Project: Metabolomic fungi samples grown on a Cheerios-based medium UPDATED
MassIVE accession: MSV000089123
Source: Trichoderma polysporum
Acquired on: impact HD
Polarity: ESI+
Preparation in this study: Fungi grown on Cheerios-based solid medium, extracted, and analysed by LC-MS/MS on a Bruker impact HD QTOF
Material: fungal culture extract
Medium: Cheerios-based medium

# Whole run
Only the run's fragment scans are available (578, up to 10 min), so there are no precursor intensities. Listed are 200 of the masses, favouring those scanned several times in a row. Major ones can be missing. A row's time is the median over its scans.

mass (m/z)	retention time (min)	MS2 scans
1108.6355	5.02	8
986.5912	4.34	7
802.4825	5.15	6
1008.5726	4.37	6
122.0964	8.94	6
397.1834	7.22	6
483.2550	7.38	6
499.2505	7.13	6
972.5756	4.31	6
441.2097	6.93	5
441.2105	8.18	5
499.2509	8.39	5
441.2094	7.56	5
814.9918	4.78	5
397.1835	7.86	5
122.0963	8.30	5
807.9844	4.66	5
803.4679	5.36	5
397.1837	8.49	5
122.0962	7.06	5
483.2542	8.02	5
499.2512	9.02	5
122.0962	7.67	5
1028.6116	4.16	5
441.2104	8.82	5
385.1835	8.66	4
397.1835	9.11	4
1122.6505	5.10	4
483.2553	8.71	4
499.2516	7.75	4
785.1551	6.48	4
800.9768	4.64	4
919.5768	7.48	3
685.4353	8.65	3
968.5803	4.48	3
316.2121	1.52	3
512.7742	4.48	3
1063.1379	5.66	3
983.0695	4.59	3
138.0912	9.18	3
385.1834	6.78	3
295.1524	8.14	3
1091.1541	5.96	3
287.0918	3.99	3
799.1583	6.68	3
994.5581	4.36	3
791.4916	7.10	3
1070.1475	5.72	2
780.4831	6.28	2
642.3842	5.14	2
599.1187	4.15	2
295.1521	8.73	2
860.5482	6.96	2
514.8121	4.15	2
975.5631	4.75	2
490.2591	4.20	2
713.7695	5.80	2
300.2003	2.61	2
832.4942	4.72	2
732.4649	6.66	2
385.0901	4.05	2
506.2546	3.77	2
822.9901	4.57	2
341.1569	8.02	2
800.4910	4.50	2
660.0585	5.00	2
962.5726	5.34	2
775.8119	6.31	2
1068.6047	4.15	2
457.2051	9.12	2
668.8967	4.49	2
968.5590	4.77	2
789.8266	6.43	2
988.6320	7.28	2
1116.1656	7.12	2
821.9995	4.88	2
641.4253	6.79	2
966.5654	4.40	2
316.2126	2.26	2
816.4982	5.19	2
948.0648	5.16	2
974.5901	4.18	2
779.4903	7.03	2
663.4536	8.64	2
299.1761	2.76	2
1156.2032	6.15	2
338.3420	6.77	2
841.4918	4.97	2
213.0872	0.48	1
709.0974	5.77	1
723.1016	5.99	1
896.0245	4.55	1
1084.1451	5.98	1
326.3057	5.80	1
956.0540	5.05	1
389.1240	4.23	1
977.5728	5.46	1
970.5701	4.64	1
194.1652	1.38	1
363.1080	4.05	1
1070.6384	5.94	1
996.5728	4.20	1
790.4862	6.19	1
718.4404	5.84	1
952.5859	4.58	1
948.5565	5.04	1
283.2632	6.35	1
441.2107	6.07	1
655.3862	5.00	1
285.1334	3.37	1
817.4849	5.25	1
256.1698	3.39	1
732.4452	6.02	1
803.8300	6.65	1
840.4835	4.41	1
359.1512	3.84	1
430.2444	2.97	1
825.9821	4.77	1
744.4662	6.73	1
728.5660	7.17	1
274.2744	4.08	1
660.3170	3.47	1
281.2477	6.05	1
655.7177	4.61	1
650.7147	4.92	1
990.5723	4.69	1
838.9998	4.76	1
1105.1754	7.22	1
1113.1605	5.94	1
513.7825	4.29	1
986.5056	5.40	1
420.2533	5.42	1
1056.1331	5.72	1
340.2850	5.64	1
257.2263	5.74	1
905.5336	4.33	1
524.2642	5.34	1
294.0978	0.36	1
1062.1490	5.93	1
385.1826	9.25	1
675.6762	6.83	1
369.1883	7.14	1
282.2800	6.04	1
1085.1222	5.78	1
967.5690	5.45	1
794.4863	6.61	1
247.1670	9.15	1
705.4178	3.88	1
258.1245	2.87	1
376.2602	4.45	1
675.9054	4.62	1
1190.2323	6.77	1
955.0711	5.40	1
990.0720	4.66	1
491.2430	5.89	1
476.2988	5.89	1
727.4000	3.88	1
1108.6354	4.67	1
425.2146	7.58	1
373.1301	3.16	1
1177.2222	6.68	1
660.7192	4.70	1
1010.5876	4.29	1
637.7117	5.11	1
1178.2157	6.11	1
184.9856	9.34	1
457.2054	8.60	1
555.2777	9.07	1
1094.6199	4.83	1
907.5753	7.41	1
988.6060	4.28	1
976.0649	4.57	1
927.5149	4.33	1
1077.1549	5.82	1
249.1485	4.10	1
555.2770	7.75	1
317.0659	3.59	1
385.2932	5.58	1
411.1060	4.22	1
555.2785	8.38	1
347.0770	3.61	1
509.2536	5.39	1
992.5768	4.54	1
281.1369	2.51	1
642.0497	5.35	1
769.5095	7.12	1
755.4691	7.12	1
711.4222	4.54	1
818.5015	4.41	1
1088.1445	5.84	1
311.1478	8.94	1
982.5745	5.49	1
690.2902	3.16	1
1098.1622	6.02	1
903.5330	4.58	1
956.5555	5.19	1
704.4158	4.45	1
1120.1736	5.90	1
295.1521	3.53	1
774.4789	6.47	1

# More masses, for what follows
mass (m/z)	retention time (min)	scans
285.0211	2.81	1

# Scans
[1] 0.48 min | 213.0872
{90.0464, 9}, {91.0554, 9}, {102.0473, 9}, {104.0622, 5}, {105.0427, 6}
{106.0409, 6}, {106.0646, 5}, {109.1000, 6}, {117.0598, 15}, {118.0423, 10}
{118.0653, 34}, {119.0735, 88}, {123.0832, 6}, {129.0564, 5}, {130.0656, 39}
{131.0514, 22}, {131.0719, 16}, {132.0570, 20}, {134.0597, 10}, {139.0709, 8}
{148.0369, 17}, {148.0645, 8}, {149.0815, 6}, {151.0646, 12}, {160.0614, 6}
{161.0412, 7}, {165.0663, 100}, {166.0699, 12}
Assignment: Likely NC(CO)C(O)c1ccc([N+](=O)[O-])cc1 (C9H12N2O4, [M+H]+). (p = 0.76).
Structure candidates for C9H12N2O4 [M+H]+, most likely first:
- NC(CO)C(O)c1ccc([N+](=O)[O-])cc1 0.76
- none of these 0.24
Peak formulas, by exact mass:
- 106.0646 C7H8N+ (C2H5NO4 lost)
- 118.0653 C8H8N+ (CH5NO4 lost)
- 119.0735 C8H9N+•
- 134.0597 C8H8NO+ (CH5NO3 lost)
- 160.0614 C6H10NO4+ (C3H3N lost)
- 165.0663 C8H9N2O2+ (CH4O2 lost)

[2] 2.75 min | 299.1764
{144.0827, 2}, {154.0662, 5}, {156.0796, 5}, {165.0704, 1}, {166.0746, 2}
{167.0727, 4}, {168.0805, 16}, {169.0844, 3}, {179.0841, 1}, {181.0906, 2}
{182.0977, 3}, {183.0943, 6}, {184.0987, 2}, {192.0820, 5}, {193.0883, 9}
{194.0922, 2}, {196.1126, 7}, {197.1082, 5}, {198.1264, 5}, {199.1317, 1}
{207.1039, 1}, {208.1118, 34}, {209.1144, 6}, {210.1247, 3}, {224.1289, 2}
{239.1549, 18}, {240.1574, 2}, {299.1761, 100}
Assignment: [M+H]+ of Roquefortine A (C18H22N2O2); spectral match. CC(=O)OC1C(C)CN(C)C2Cc3c[nH]c4cccc(c34)C12.
Peak formulas, by exact mass:
- 167.0727 C12H9N+•
- 168.0805 C12H10N+ (C6H13NO2 lost)
- 193.0883 C14H11N+•
- 196.1126 C14H14N+ (C4H9NO2 lost)
- 197.1082 C13H13N2+ (C5H10O2 lost)
- 208.1118 C15H14N+ (C3H9NO2 lost)
- 239.1549 C16H19N2+ from *C1C(C)CN(C)C2Cc3c[nH]c4cccc(c34)C12
- 299.1761 C18H23N2O2+ (precursor)

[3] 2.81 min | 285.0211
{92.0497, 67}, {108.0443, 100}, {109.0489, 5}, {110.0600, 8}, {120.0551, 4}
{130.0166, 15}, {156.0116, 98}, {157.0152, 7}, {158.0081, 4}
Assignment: C10H9ClN4O2S, seen as [M+H]+. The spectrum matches Sulfachloropyridazine, Nc1ccc(S(=O)(=O)Nc2ccc(Cl)nn2)cc1 (MSI level 2).
Peak formulas, by exact mass:
- 92.0497 C6H6N+ from *c1ccc(N)cc1
- 108.0443 C6H6NO+ (C4H4ClN3OS lost)
- 110.0600 C6H8NO+ (C4H2ClN3OS lost)
- 120.0551 C6H6N3+ (C4H4ClNO2S lost)
- 130.0166 C4H5ClN3+ from *Nc1ccc(Cl)nn1
- 156.0116 C6H6NO2S+ from *S(=O)(=O)c1ccc(N)cc1

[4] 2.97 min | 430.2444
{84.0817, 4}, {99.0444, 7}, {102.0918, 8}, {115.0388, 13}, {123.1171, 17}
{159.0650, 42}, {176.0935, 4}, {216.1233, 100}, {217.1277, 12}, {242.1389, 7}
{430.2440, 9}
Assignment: Likely COC(=O)CCC(=O)OCCN1C(C)(C)CC(OC(=O)CCC(=O)OC)CC1(C)C (C21H35NO8, [M+H]+). (p = 0.78). Class: Carboxylic acids and derivatives.
Structure candidates for C21H35NO8 [M+H]+, most likely first:
- COC(=O)CCC(=O)OCCN1C(C)(C)CC(OC(=O)CCC(=O)OC)CC1(C)C 0.78
- none of these 0.22
Peak formulas, by exact mass:
- 84.0817 C5H10N+ tetrahydropyridinium (piperidine type)
- 99.0444 C5H7O2+
- 102.0918 C5H12NO+
- 115.0388 C5H7O3+ from *C(=O)CCC(=O)OC
- 123.1171 C9H15+
- 159.0650 C7H11O4+ from *CCOC(=O)CCC(=O)OC
- 216.1233 C10H18NO4+
- 242.1389 C12H20NO4+ (C9H16O4 lost)
- 430.2440 C21H36NO8+ (precursor)

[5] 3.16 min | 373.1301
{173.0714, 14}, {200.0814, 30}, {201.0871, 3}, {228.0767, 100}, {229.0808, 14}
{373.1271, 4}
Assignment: Tentatively Alantrypinone, CC12NC(=O)C(CC13C(=O)Nc1ccccc13)n1c2nc2ccccc2c1=O (C21H16N4O3, [M+H]+). (p = 0.60). Class: Pyridopyrimidines.
Structure candidates for C21H16N4O3 [M+H]+, most likely first:
- Alantrypinone, CC12NC(=O)C(CC13C(=O)Nc1ccccc13)n1c2nc2ccccc2c1=O 0.60
- none of these 0.40
Peak formulas, by exact mass:
- 173.0714 C10H9N2O+
- 200.0814 C11H10N3O+ (C10H7NO2 lost)
- 228.0767 C12H10N3O2+ (C9H7NO lost)
- 373.1271 C21H17N4O3+ (precursor)

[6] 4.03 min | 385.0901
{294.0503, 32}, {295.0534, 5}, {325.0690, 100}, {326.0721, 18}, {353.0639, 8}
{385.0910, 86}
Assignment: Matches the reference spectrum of methyl asterrate. Formula C18H18O8, ion [M+Na]+, structure COC(=O)c1cc(O)cc(OC)c1Oc1cc(C)cc(O)c1C(=O)OC.
Peak formulas, by exact mass:
- 294.0503 C15H11NaO5+•
- 325.0690 C16H14NaO6+ (C2H4O2 lost)
- 353.0639 C17H14NaO7+ (CH4O lost)
- 385.0910 C18H18NaO8+ (precursor)

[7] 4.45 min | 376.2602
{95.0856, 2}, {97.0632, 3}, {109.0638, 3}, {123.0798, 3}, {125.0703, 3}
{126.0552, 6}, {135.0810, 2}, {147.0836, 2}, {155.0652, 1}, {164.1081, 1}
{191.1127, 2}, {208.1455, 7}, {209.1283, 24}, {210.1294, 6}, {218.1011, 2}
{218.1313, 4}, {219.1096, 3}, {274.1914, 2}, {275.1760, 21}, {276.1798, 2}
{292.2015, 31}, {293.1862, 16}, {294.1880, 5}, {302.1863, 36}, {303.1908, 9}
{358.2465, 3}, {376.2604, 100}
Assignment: Tentatively CC(C)(C)C(=O)Nc1cc(NC(=O)C(C)(C)C)cc(NC(=O)C(C)(C)C)c1 (C21H33N3O3, [M+H]+). (p = 0.70).
Structure candidates for C21H33N3O3 [M+H]+, most likely first:
- CC(C)(C)C(=O)Nc1cc(NC(=O)C(C)(C)C)cc(NC(=O)C(C)(C)C)c1 0.70
- none of these 0.30
Peak formulas, by exact mass:
- 95.0856 C7H11+
- 123.0798 C8H11O+
- 125.0703 C6H9N2O+
- 126.0552 C6H8NO2+
- 135.0810 C9H11O+
- 209.1283 C11H17N2O2+ (C10H17NO lost)
- 274.1914 C16H24N3O+ (C5H10O2 lost)
- 275.1760 C16H23N2O2+ (C5H11NO lost)
- 292.2015 C16H26N3O2+ (C5H8O lost)
- 293.1862 C16H25N2O3+ (C5H9N lost)
- 302.1863 C17H24N3O2+ (C4H10O lost)
- 376.2604 C21H34N3O3+ (precursor)

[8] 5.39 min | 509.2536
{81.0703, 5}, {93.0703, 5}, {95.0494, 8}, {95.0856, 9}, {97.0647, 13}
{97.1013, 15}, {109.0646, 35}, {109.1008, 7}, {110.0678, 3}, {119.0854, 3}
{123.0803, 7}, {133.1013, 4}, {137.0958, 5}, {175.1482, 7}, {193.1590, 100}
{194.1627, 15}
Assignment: Tentatively Phenylpyropene B, CC(=O)OCC1(C)C(OC(C)=O)CCC2(C)C3Cc4c(cc(-c5ccccc5)oc4=O)OC3(C)CCC12 (C30H36O7, [M+H]+). A better scan would help confirm this. (p = 0.59).
Structure candidates for C30H36O7 [M+H]+, most likely first:
- Phenylpyropene B, CC(=O)OCC1(C)C(OC(C)=O)CCC2(C)C3Cc4c(cc(-c5ccccc5)oc4=O)OC3(C)CCC12 0.59
- none of these 0.41
Peak formulas, by exact mass:
- 81.0703 C6H9+
- 93.0703 C7H9+
- 95.0494 C6H7O+
- 95.0856 C7H11+
- 97.0647 C6H9O+
- 97.1013 C7H13+
- 109.0646 C7H9O+
- 109.1008 C8H13+
- 123.0803 C8H11O+
- 137.0958 C9H13O+
- 175.1482 C13H19+
- 193.1590 C13H21O+

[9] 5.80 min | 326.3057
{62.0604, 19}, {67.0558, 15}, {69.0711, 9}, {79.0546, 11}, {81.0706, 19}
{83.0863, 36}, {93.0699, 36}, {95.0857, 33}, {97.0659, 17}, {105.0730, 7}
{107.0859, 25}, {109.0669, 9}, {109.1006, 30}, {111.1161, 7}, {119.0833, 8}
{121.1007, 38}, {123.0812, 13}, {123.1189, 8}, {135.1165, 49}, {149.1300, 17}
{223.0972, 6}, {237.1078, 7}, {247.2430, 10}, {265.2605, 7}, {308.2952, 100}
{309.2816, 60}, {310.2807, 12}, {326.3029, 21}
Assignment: Tentatively the lipid NAE 18:1 (C20H39NO2, [M+H]+). (p = 0.50).
Peak formulas, by exact mass:
- 62.0604 C2H8NO+
- 79.0546 C6H7+
- 81.0706 C6H9+
- 83.0863 C6H11+
- 93.0699 C7H9+
- 95.0857 C7H11+
- 107.0859 C8H11+
- 109.1006 C8H13+
- 111.1161 C8H15+
- 121.1007 C9H13+
- 123.0812 C8H11O+
- 135.1165 C10H15+
- 247.2430 C18H31+
- 308.2952 C20H38NO+ (H2O lost)
- 326.3029 C20H40NO2+ (precursor)

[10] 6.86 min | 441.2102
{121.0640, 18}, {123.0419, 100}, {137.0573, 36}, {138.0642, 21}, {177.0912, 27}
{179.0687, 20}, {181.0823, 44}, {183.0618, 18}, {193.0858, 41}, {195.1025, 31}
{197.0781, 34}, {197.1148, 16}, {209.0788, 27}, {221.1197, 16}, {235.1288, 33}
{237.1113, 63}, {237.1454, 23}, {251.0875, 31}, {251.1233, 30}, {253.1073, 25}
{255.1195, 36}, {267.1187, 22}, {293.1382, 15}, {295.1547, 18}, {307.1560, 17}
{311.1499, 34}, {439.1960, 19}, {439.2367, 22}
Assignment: Likely formula C20H34O9 ([M+Na]+, ion C20H34NaO9+). A better scan would help confirm this. (p = 0.81).
Peak formulas, by exact mass:
- 121.0640 C8H9O+
- 123.0419 C5H8NaO2+
- 137.0573 C6H10NaO2+
- 177.0912 C11H13O2+
- 179.0687 C8H12NaO3+
- 193.0858 C11H13O3+
- 195.1025 C11H15O3+
- 197.0781 C8H14NaO4+
- 197.1148 C9H18NaO3+
- 209.0788 C9H14NaO4+
- 237.1113 C13H17O4+
- 237.1454 C12H22NaO3+
- 253.1073 C13H17O5+
- 255.1195 C11H20NaO5+ (C9H14O4 lost)
- 295.1547 C16H23O5+
- 311.1499 C16H23O6+

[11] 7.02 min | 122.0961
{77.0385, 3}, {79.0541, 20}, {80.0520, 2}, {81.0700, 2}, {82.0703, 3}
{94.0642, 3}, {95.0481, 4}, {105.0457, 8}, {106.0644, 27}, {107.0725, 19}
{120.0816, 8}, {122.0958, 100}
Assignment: Likely formula C8H11N ([M+H]+, ion C8H12N+). (p = 0.89).
Structure candidates for C8H11N [M+H]+, most likely first:
- 2,4,6-Trimethylpyridine, Cc1cc(C)nc(C)c1 0.21
- 3,5-Xylidine, Cc1cc(C)cc(N)c1 0.04
- 2,3-Xylidine, Cc1cccc(N)c1C 0.03
- 2,4-Dimethylaniline, Cc1ccc(N)c(C)c1 0.03
- none of these 0.69
Peak formulas, by exact mass:
- 77.0385 C6H5+ (C2H7N lost)
- 79.0541 C6H7+ (C2H5N lost)
- 81.0700 C6H9+ (C2H3N lost)
- 94.0642 C6H8N+ (C2H4 lost)
- 106.0644 C7H8N+ (CH4 lost)
- 107.0725 C7H9N+•
- 122.0958 C8H12N+ (precursor)

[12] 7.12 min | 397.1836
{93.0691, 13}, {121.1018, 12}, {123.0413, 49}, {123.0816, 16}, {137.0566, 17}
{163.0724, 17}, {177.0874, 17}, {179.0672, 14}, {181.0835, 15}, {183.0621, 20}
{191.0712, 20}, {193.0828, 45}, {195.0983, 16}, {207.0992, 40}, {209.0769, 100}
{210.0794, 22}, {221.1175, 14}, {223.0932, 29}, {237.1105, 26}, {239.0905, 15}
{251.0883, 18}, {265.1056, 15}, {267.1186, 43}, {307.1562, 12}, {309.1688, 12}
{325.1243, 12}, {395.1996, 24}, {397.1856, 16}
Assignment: Likely formula C18H30O8 ([M+Na]+, ion C18H30NaO8+). A better scan would help confirm this. (p = 0.84).
Peak formulas, by exact mass:
- 93.0691 C7H9+
- 121.1018 C9H13+
- 123.0413 C5H8NaO2+
- 137.0566 C6H10NaO2+
- 163.0724 C8H12NaO2+
- 179.0672 C8H12NaO3+
- 181.0835 C8H14NaO3+
- 183.0621 C7H12NaO4+
- 191.0712 C11H11O3+
- 193.0828 C9H14NaO3+
- 195.0983 C9H16NaO3+
- 207.0992 C10H16NaO3+ (C8H14O5 lost)
- 221.1175 C13H17O3+
- 223.0932 C10H16NaO4+ (C8H14O4 lost)
- 237.1105 C11H18NaO4+ (C7H12O4 lost)
- 239.0905 C12H15O5+
- 251.0883 C11H16NaO5+ (C7H14O3 lost)
- 265.1056 C12H18NaO5+ (C6H12O3 lost)
- 309.1688 C17H25O5+
- 397.1856 C18H30NaO8+ (precursor)

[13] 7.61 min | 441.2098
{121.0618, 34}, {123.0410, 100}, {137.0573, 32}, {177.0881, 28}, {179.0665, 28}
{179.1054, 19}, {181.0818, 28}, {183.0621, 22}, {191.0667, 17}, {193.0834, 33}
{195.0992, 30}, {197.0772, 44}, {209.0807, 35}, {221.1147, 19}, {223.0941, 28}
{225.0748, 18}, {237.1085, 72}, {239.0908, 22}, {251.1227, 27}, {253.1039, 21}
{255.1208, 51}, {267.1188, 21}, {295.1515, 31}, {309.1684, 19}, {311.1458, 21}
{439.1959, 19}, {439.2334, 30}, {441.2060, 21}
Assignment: Likely formula C20H34O9 ([M+Na]+, ion C20H34NaO9+). A better scan would help confirm this. (p = 0.81).
Peak formulas, by exact mass:
- 121.0618 C6H10NaO+
- 123.0410 C5H8NaO2+
- 137.0573 C6H10NaO2+
- 177.0881 C9H14NaO2+
- 183.0621 C7H12NaO4+
- 193.0834 C9H14NaO3+
- 195.0992 C9H16NaO3+
- 209.0807 C11H13O4+
- 221.1147 C11H18NaO3+
- 223.0941 C10H16NaO4+
- 239.0908 C12H15O5+
- 253.1039 C11H18NaO5+ (C9H16O4 lost)
- 255.1208 C11H20NaO5+ (C9H14O4 lost)
- 295.1515 C14H24NaO5+ (C6H10O4 lost)
- 309.1684 C15H26NaO5+ (C5H8O4 lost)
- 311.1458 C14H24NaO6+ (C6H10O3 lost)
- 441.2060 C20H34NaO9+ (precursor)

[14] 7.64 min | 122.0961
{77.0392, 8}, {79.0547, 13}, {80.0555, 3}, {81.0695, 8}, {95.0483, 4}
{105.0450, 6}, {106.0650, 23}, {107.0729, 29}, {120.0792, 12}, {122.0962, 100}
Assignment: Likely formula C8H11N ([M+H]+, ion C8H12N+). (p = 0.89).
Structure candidates for C8H11N [M+H]+, most likely first:
- 2,4,6-Trimethylpyridine, Cc1cc(C)nc(C)c1 0.21
- 3,5-Xylidine, Cc1cc(C)cc(N)c1 0.04
- 2,3-Xylidine, Cc1cccc(N)c1C 0.03
- 2,4-Dimethylaniline, Cc1ccc(N)c(C)c1 0.03
- none of these 0.69
Peak formulas, by exact mass:
- 77.0392 C6H5+ (C2H7N lost)
- 79.0547 C6H7+ (C2H5N lost)
- 81.0695 C6H9+ (C2H3N lost)
- 106.0650 C7H8N+ (CH4 lost)
- 107.0729 C7H9N+•
- 122.0962 C8H12N+ (precursor)

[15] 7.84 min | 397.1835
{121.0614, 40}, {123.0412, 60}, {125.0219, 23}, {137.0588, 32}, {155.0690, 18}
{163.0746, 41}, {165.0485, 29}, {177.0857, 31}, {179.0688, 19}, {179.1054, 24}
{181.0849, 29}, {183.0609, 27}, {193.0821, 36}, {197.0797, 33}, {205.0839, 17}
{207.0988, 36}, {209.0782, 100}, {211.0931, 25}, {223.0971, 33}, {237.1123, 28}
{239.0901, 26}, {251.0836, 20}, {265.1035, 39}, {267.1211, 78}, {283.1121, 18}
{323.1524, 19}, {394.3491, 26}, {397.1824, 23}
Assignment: Likely formula C18H30O8 ([M+Na]+, ion C18H30NaO8+). A better scan would help confirm this. (p = 0.84).
Peak formulas, by exact mass:
- 123.0412 C5H8NaO2+
- 125.0219 C4H6NaO3+
- 137.0588 C8H9O2+
- 163.0746 C10H11O2+
- 179.0688 C8H12NaO3+
- 205.0839 C10H14NaO3+ (C8H16O5 lost)
- 207.0988 C10H16NaO3+ (C8H14O5 lost)
- 209.0782 C9H14NaO4+ (C9H16O4 lost)
- 223.0971 C12H15O4+
- 237.1123 C13H17O4+
- 267.1211 C12H20NaO5+ (C6H10O3 lost)
- 397.1824 C18H30NaO8+ (precursor)

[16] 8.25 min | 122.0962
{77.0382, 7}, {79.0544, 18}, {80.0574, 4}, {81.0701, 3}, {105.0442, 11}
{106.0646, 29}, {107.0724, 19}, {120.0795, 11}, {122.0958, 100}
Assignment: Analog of 3,5-Dimethylpyridine (Cc1cncc(C)c1); mass difference +14.0157, +CH2. So [M+H]+ of C8H11N. Probably one more CH2 (methylated form or homolog); the site is not known. The link is tentative.
Peak formulas, by exact mass:
- 77.0382 C6H5+ (C2H7N lost)
- 79.0544 C6H7+ (C2H5N lost)
- 81.0701 C6H9+ (C2H3N lost)
- 106.0646 C7H8N+ (CH4 lost)
- 107.0724 C7H9N+•
- 122.0958 C8H12N+ (precursor)

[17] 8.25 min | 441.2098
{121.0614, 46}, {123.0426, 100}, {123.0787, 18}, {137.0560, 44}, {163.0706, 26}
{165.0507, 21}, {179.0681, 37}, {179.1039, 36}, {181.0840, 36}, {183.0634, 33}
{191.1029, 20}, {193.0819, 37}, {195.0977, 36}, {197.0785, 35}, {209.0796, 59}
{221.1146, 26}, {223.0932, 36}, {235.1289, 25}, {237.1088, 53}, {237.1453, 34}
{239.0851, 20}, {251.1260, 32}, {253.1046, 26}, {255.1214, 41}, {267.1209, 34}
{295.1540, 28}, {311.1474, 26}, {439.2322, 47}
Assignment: Likely formula C20H34O9 ([M+Na]+, ion C20H34NaO9+). A better scan would help confirm this. (p = 0.80).
Peak formulas, by exact mass:
- 121.0614 C6H10NaO+
- 123.0426 C5H8NaO2+
- 123.0787 C6H12NaO+
- 179.0681 C8H12NaO3+
- 179.1039 C9H16NaO2+
- 181.0840 C8H14NaO3+
- 183.0634 C7H12NaO4+
- 197.0785 C8H14NaO4+
- 221.1146 C11H18NaO3+
- 223.0932 C10H16NaO4+
- 237.1453 C12H22NaO3+
- 251.1260 C12H20NaO4+ (C8H14O5 lost)
- 253.1046 C11H18NaO5+ (C9H16O4 lost)
- 267.1209 C12H20NaO5+ (C8H14O4 lost)
- 295.1540 C16H23O5+
- 311.1474 C14H24NaO6+ (C6H10O3 lost)

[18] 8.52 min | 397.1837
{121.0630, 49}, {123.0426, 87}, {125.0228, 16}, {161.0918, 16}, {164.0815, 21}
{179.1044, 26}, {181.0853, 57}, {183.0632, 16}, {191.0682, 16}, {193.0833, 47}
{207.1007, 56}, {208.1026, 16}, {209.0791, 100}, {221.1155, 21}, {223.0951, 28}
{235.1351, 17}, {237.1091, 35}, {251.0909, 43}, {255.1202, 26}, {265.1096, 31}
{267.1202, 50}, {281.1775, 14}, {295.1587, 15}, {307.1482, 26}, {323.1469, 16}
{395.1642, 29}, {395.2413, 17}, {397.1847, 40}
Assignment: Likely formula C18H30O8 ([M+Na]+, ion C18H30NaO8+). A better scan would help confirm this. (p = 0.84).
Peak formulas, by exact mass:
- 121.0630 C6H10NaO+
- 123.0426 C5H8NaO2+
- 125.0228 C6H5O3+
- 179.1044 C9H16NaO2+
- 181.0853 C10H13O3+
- 183.0632 C7H12NaO4+
- 191.0682 C9H12NaO3+
- 193.0833 C9H14NaO3+
- 207.1007 C12H15O3+
- 209.0791 C9H14NaO4+ (C9H16O4 lost)
- 221.1155 C11H18NaO3+ (C7H12O5 lost)
- 223.0951 C10H16NaO4+ (C8H14O4 lost)
- 237.1091 C11H18NaO4+ (C7H12O4 lost)
- 255.1202 C11H20NaO5+ (C7H10O3 lost)
- 267.1202 C12H20NaO5+ (C6H10O3 lost)
- 323.1469 C15H24NaO6+ (C3H6O2 lost)
- 397.1847 C18H30NaO8+ (precursor)

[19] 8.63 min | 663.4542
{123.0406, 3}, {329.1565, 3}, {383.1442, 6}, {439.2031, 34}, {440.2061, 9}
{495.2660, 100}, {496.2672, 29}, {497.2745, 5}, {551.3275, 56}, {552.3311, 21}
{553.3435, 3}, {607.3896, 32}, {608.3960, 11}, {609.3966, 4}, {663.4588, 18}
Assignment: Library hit: Tris(2,4-di-tert-butylphenyl)phosphate; C42H63O4P; [M+H]+; CC(C)(C)c1ccc(OP(=O)(Oc2ccc(C(C)(C)C)cc2C(C)(C)C)Oc2ccc(C(C)(C)C)cc2C(C)(C)C)c(C(C)(C)C)c1.
Peak formulas, by exact mass:
- 439.2031 C26H32O4P+
- 495.2660 C30H40O4P+ (C12H24 lost)
- 551.3275 C34H48O4P+ (C8H16 lost)
- 607.3896 C38H56O4P+ (C4H8 lost)
- 663.4588 C42H64O4P+ (precursor)

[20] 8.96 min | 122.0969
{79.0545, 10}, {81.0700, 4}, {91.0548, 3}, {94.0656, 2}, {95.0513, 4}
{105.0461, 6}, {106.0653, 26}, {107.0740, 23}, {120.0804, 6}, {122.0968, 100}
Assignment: Likely formula C8H11N ([M+H]+, ion C8H12N+). (p = 0.99). Class: Pyridines and derivatives.
Structure candidates for C8H11N [M+H]+, most likely first:
- 2,4,6-Trimethylpyridine, Cc1cc(C)nc(C)c1 0.38
- 2,3,6-trimethylpyridine, Cc1ccc(C)c(C)n1 0.04
- none of these 0.58
Peak formulas, by exact mass:
- 79.0545 C6H7+ (C2H5N lost)
- 81.0700 C6H9+ (C2H3N lost)
- 91.0548 C7H7+ (CH5N lost)
- 94.0656 C6H8N+ (C2H4 lost)
- 106.0653 C7H8N+ (CH4 lost)
- 107.0740 C7H9N+•
- 122.0968 C8H12N+ (precursor)

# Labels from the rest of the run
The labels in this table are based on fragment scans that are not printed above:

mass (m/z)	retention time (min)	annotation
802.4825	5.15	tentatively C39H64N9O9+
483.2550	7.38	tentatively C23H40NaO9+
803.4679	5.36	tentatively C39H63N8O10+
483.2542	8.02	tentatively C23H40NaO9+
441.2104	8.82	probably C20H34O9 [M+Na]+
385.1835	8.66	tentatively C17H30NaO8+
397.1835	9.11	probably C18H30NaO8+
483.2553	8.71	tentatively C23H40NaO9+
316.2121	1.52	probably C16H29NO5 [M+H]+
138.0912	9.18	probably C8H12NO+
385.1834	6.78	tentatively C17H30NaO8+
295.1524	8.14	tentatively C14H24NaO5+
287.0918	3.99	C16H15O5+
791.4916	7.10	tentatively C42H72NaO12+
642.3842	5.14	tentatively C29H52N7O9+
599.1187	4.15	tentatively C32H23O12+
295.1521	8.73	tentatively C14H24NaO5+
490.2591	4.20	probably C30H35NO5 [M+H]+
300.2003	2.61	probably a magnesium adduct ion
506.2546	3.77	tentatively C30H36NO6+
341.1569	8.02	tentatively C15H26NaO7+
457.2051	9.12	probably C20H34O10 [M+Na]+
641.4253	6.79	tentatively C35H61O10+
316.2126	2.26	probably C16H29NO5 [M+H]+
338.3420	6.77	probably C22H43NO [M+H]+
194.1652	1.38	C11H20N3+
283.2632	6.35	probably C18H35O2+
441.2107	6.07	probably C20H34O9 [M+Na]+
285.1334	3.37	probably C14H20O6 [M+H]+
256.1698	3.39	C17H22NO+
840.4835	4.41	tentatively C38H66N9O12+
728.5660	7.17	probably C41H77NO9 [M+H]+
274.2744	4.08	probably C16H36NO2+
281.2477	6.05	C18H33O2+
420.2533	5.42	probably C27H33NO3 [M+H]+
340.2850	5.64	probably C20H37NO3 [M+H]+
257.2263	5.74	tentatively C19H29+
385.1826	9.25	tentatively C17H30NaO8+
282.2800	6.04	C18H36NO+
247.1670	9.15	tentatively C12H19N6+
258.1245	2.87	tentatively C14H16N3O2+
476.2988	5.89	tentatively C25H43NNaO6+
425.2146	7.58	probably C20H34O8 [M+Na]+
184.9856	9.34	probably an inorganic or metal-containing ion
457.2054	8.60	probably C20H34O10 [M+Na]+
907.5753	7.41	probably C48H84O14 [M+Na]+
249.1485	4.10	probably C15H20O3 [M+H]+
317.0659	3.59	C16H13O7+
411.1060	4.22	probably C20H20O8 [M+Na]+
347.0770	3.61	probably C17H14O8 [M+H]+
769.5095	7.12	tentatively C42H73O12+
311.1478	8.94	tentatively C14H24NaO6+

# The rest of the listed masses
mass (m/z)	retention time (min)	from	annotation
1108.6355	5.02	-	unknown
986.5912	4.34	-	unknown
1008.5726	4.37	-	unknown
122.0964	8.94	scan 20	probably C8H11N [M+H]+
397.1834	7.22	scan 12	probably C18H30O8 [M+Na]+
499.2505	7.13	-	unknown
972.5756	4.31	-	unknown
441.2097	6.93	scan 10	probably C20H34O9 [M+Na]+
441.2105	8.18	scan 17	probably C20H34O9 [M+Na]+
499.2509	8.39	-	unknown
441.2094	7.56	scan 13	probably C20H34O9 [M+Na]+
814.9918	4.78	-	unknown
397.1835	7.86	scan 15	probably C18H30O8 [M+Na]+
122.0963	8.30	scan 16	probably C8H11N [M+H]+
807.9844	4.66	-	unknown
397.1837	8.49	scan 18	probably C18H30O8 [M+Na]+
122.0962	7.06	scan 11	probably C8H11N [M+H]+
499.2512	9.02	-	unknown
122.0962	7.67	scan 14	probably C8H11N [M+H]+
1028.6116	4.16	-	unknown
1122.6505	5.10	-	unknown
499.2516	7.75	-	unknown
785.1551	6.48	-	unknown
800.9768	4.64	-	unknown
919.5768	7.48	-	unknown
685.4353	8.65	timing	probably [M+Na]+ of the molecule that gives 663.4536 (putatively Tris(2,4-di-tert-butylphenyl)phosphate), usually a lab contaminant
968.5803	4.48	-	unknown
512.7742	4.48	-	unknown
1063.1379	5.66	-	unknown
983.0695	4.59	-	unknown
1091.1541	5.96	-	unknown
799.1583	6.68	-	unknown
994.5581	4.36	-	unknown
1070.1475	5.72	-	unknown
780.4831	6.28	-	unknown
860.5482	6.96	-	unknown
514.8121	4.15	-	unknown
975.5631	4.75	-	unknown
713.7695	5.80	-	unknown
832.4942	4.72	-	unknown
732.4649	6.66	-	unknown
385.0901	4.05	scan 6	putatively methyl asterrate, C18H18O8 [M+Na]+
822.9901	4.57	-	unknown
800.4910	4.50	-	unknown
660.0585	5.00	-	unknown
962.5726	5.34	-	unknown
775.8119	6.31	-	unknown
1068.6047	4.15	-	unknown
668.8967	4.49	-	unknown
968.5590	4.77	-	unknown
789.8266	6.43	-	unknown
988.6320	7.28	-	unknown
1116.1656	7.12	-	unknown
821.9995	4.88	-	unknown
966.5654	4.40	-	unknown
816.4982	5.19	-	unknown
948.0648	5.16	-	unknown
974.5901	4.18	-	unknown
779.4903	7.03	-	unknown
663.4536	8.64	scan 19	putatively Tris(2,4-di-tert-butylphenyl)phosphate, C42H63O4P [M+H]+, usually a lab contaminant
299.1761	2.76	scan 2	putatively Roquefortine A, C18H22N2O2 [M+H]+
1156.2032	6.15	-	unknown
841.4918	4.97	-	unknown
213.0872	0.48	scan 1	likely NC(CO)C(O)c1ccc([N+](=O)[O-])cc1, C9H12N2O4 [M+H]+
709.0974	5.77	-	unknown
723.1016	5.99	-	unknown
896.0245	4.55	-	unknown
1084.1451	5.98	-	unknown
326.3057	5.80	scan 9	tentatively NAE 18:1, C20H39NO2 [M+H]+
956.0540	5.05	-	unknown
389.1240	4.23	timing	probably [M+H]+ of the molecule that gives 411.1060 (C20H20O8)
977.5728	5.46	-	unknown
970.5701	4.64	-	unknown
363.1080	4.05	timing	probably [M+H]+ of the molecule that gives 385.0901 (putatively methyl asterrate)
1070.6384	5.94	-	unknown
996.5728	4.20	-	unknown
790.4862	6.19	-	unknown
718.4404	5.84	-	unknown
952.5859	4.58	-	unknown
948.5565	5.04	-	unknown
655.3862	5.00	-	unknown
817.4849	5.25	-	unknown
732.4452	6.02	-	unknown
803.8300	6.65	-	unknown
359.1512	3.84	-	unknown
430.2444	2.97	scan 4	likely COC(=O)CCC(=O)OCCN1C(C)(C)CC(OC(=O)CCC(=O)OC)CC1(C)C, C21H35NO8 [M+H]+, usually a lab contaminant
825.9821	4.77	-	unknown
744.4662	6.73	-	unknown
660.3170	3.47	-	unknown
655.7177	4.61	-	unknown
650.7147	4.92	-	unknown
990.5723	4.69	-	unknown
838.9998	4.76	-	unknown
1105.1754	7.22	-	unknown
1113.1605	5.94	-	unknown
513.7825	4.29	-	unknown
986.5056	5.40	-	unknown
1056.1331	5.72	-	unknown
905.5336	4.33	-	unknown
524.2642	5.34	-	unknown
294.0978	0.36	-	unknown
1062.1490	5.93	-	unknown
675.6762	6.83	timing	probably [2M+H]+ of the molecule that gives 338.3420 (C22H43NO)
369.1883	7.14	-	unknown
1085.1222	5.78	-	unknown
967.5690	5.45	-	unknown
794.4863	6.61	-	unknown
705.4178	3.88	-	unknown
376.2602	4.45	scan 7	tentatively CC(C)(C)C(=O)Nc1cc(NC(=O)C(C)(C)C)cc(NC(=O)C(C)(C)C)c1, C21H33N3O3 [M+H]+, usually a lab contaminant
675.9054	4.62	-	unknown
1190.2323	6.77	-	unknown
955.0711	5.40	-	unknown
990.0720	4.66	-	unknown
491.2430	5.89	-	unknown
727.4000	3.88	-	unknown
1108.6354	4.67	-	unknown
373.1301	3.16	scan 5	tentatively Alantrypinone, C21H16N4O3 [M+H]+
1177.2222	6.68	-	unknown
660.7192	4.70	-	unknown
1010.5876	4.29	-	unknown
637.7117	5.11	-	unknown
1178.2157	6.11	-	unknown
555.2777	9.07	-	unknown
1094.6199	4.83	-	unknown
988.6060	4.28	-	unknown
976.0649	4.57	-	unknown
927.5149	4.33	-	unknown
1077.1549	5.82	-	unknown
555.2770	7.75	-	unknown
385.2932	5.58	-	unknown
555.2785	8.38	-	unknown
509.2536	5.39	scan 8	tentatively Phenylpyropene B, C30H36O7 [M+H]+
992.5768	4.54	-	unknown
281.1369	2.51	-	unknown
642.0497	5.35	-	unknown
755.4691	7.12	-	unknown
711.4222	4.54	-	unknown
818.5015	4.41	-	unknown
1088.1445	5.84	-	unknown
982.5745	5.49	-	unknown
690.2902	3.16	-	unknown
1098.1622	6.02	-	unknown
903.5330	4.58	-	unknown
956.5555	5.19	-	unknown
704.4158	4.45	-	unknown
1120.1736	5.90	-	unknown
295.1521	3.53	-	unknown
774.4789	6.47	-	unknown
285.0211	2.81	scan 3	putatively Sulfachloropyridazine, C10H9ClN4O2S [M+H]+, often an added standard

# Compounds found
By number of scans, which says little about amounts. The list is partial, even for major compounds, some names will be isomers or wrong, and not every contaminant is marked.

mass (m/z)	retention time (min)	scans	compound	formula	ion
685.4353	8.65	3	putatively Tris(2,4-di-tert-butylphenyl)phosphate, usually a lab contaminant	C42H63O4P	probably [M+Na]+
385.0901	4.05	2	putatively methyl asterrate	C18H18O8	[M+Na]+
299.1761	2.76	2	putatively Roquefortine A	C18H22N2O2	[M+H]+
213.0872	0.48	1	likely NC(CO)C(O)c1ccc([N+](=O)[O-])cc1	C9H12N2O4	[M+H]+
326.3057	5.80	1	tentatively NAE 18:1	C20H39NO2	[M+H]+
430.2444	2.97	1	likely COC(=O)CCC(=O)OCCN1C(C)(C)CC(OC(=O)CCC(=O)OC)CC1(C)C, usually a lab contaminant	C21H35NO8	[M+H]+
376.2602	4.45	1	tentatively CC(C)(C)C(=O)Nc1cc(NC(=O)C(C)(C)C)cc(NC(=O)C(C)(C)C)c1, usually a lab contaminant	C21H33N3O3	[M+H]+
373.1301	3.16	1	tentatively Alantrypinone	C21H16N4O3	[M+H]+
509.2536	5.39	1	tentatively Phenylpyropene B	C30H36O7	[M+H]+
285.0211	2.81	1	putatively Sulfachloropyridazine, often an added standard	C10H9ClN4O2S	[M+H]+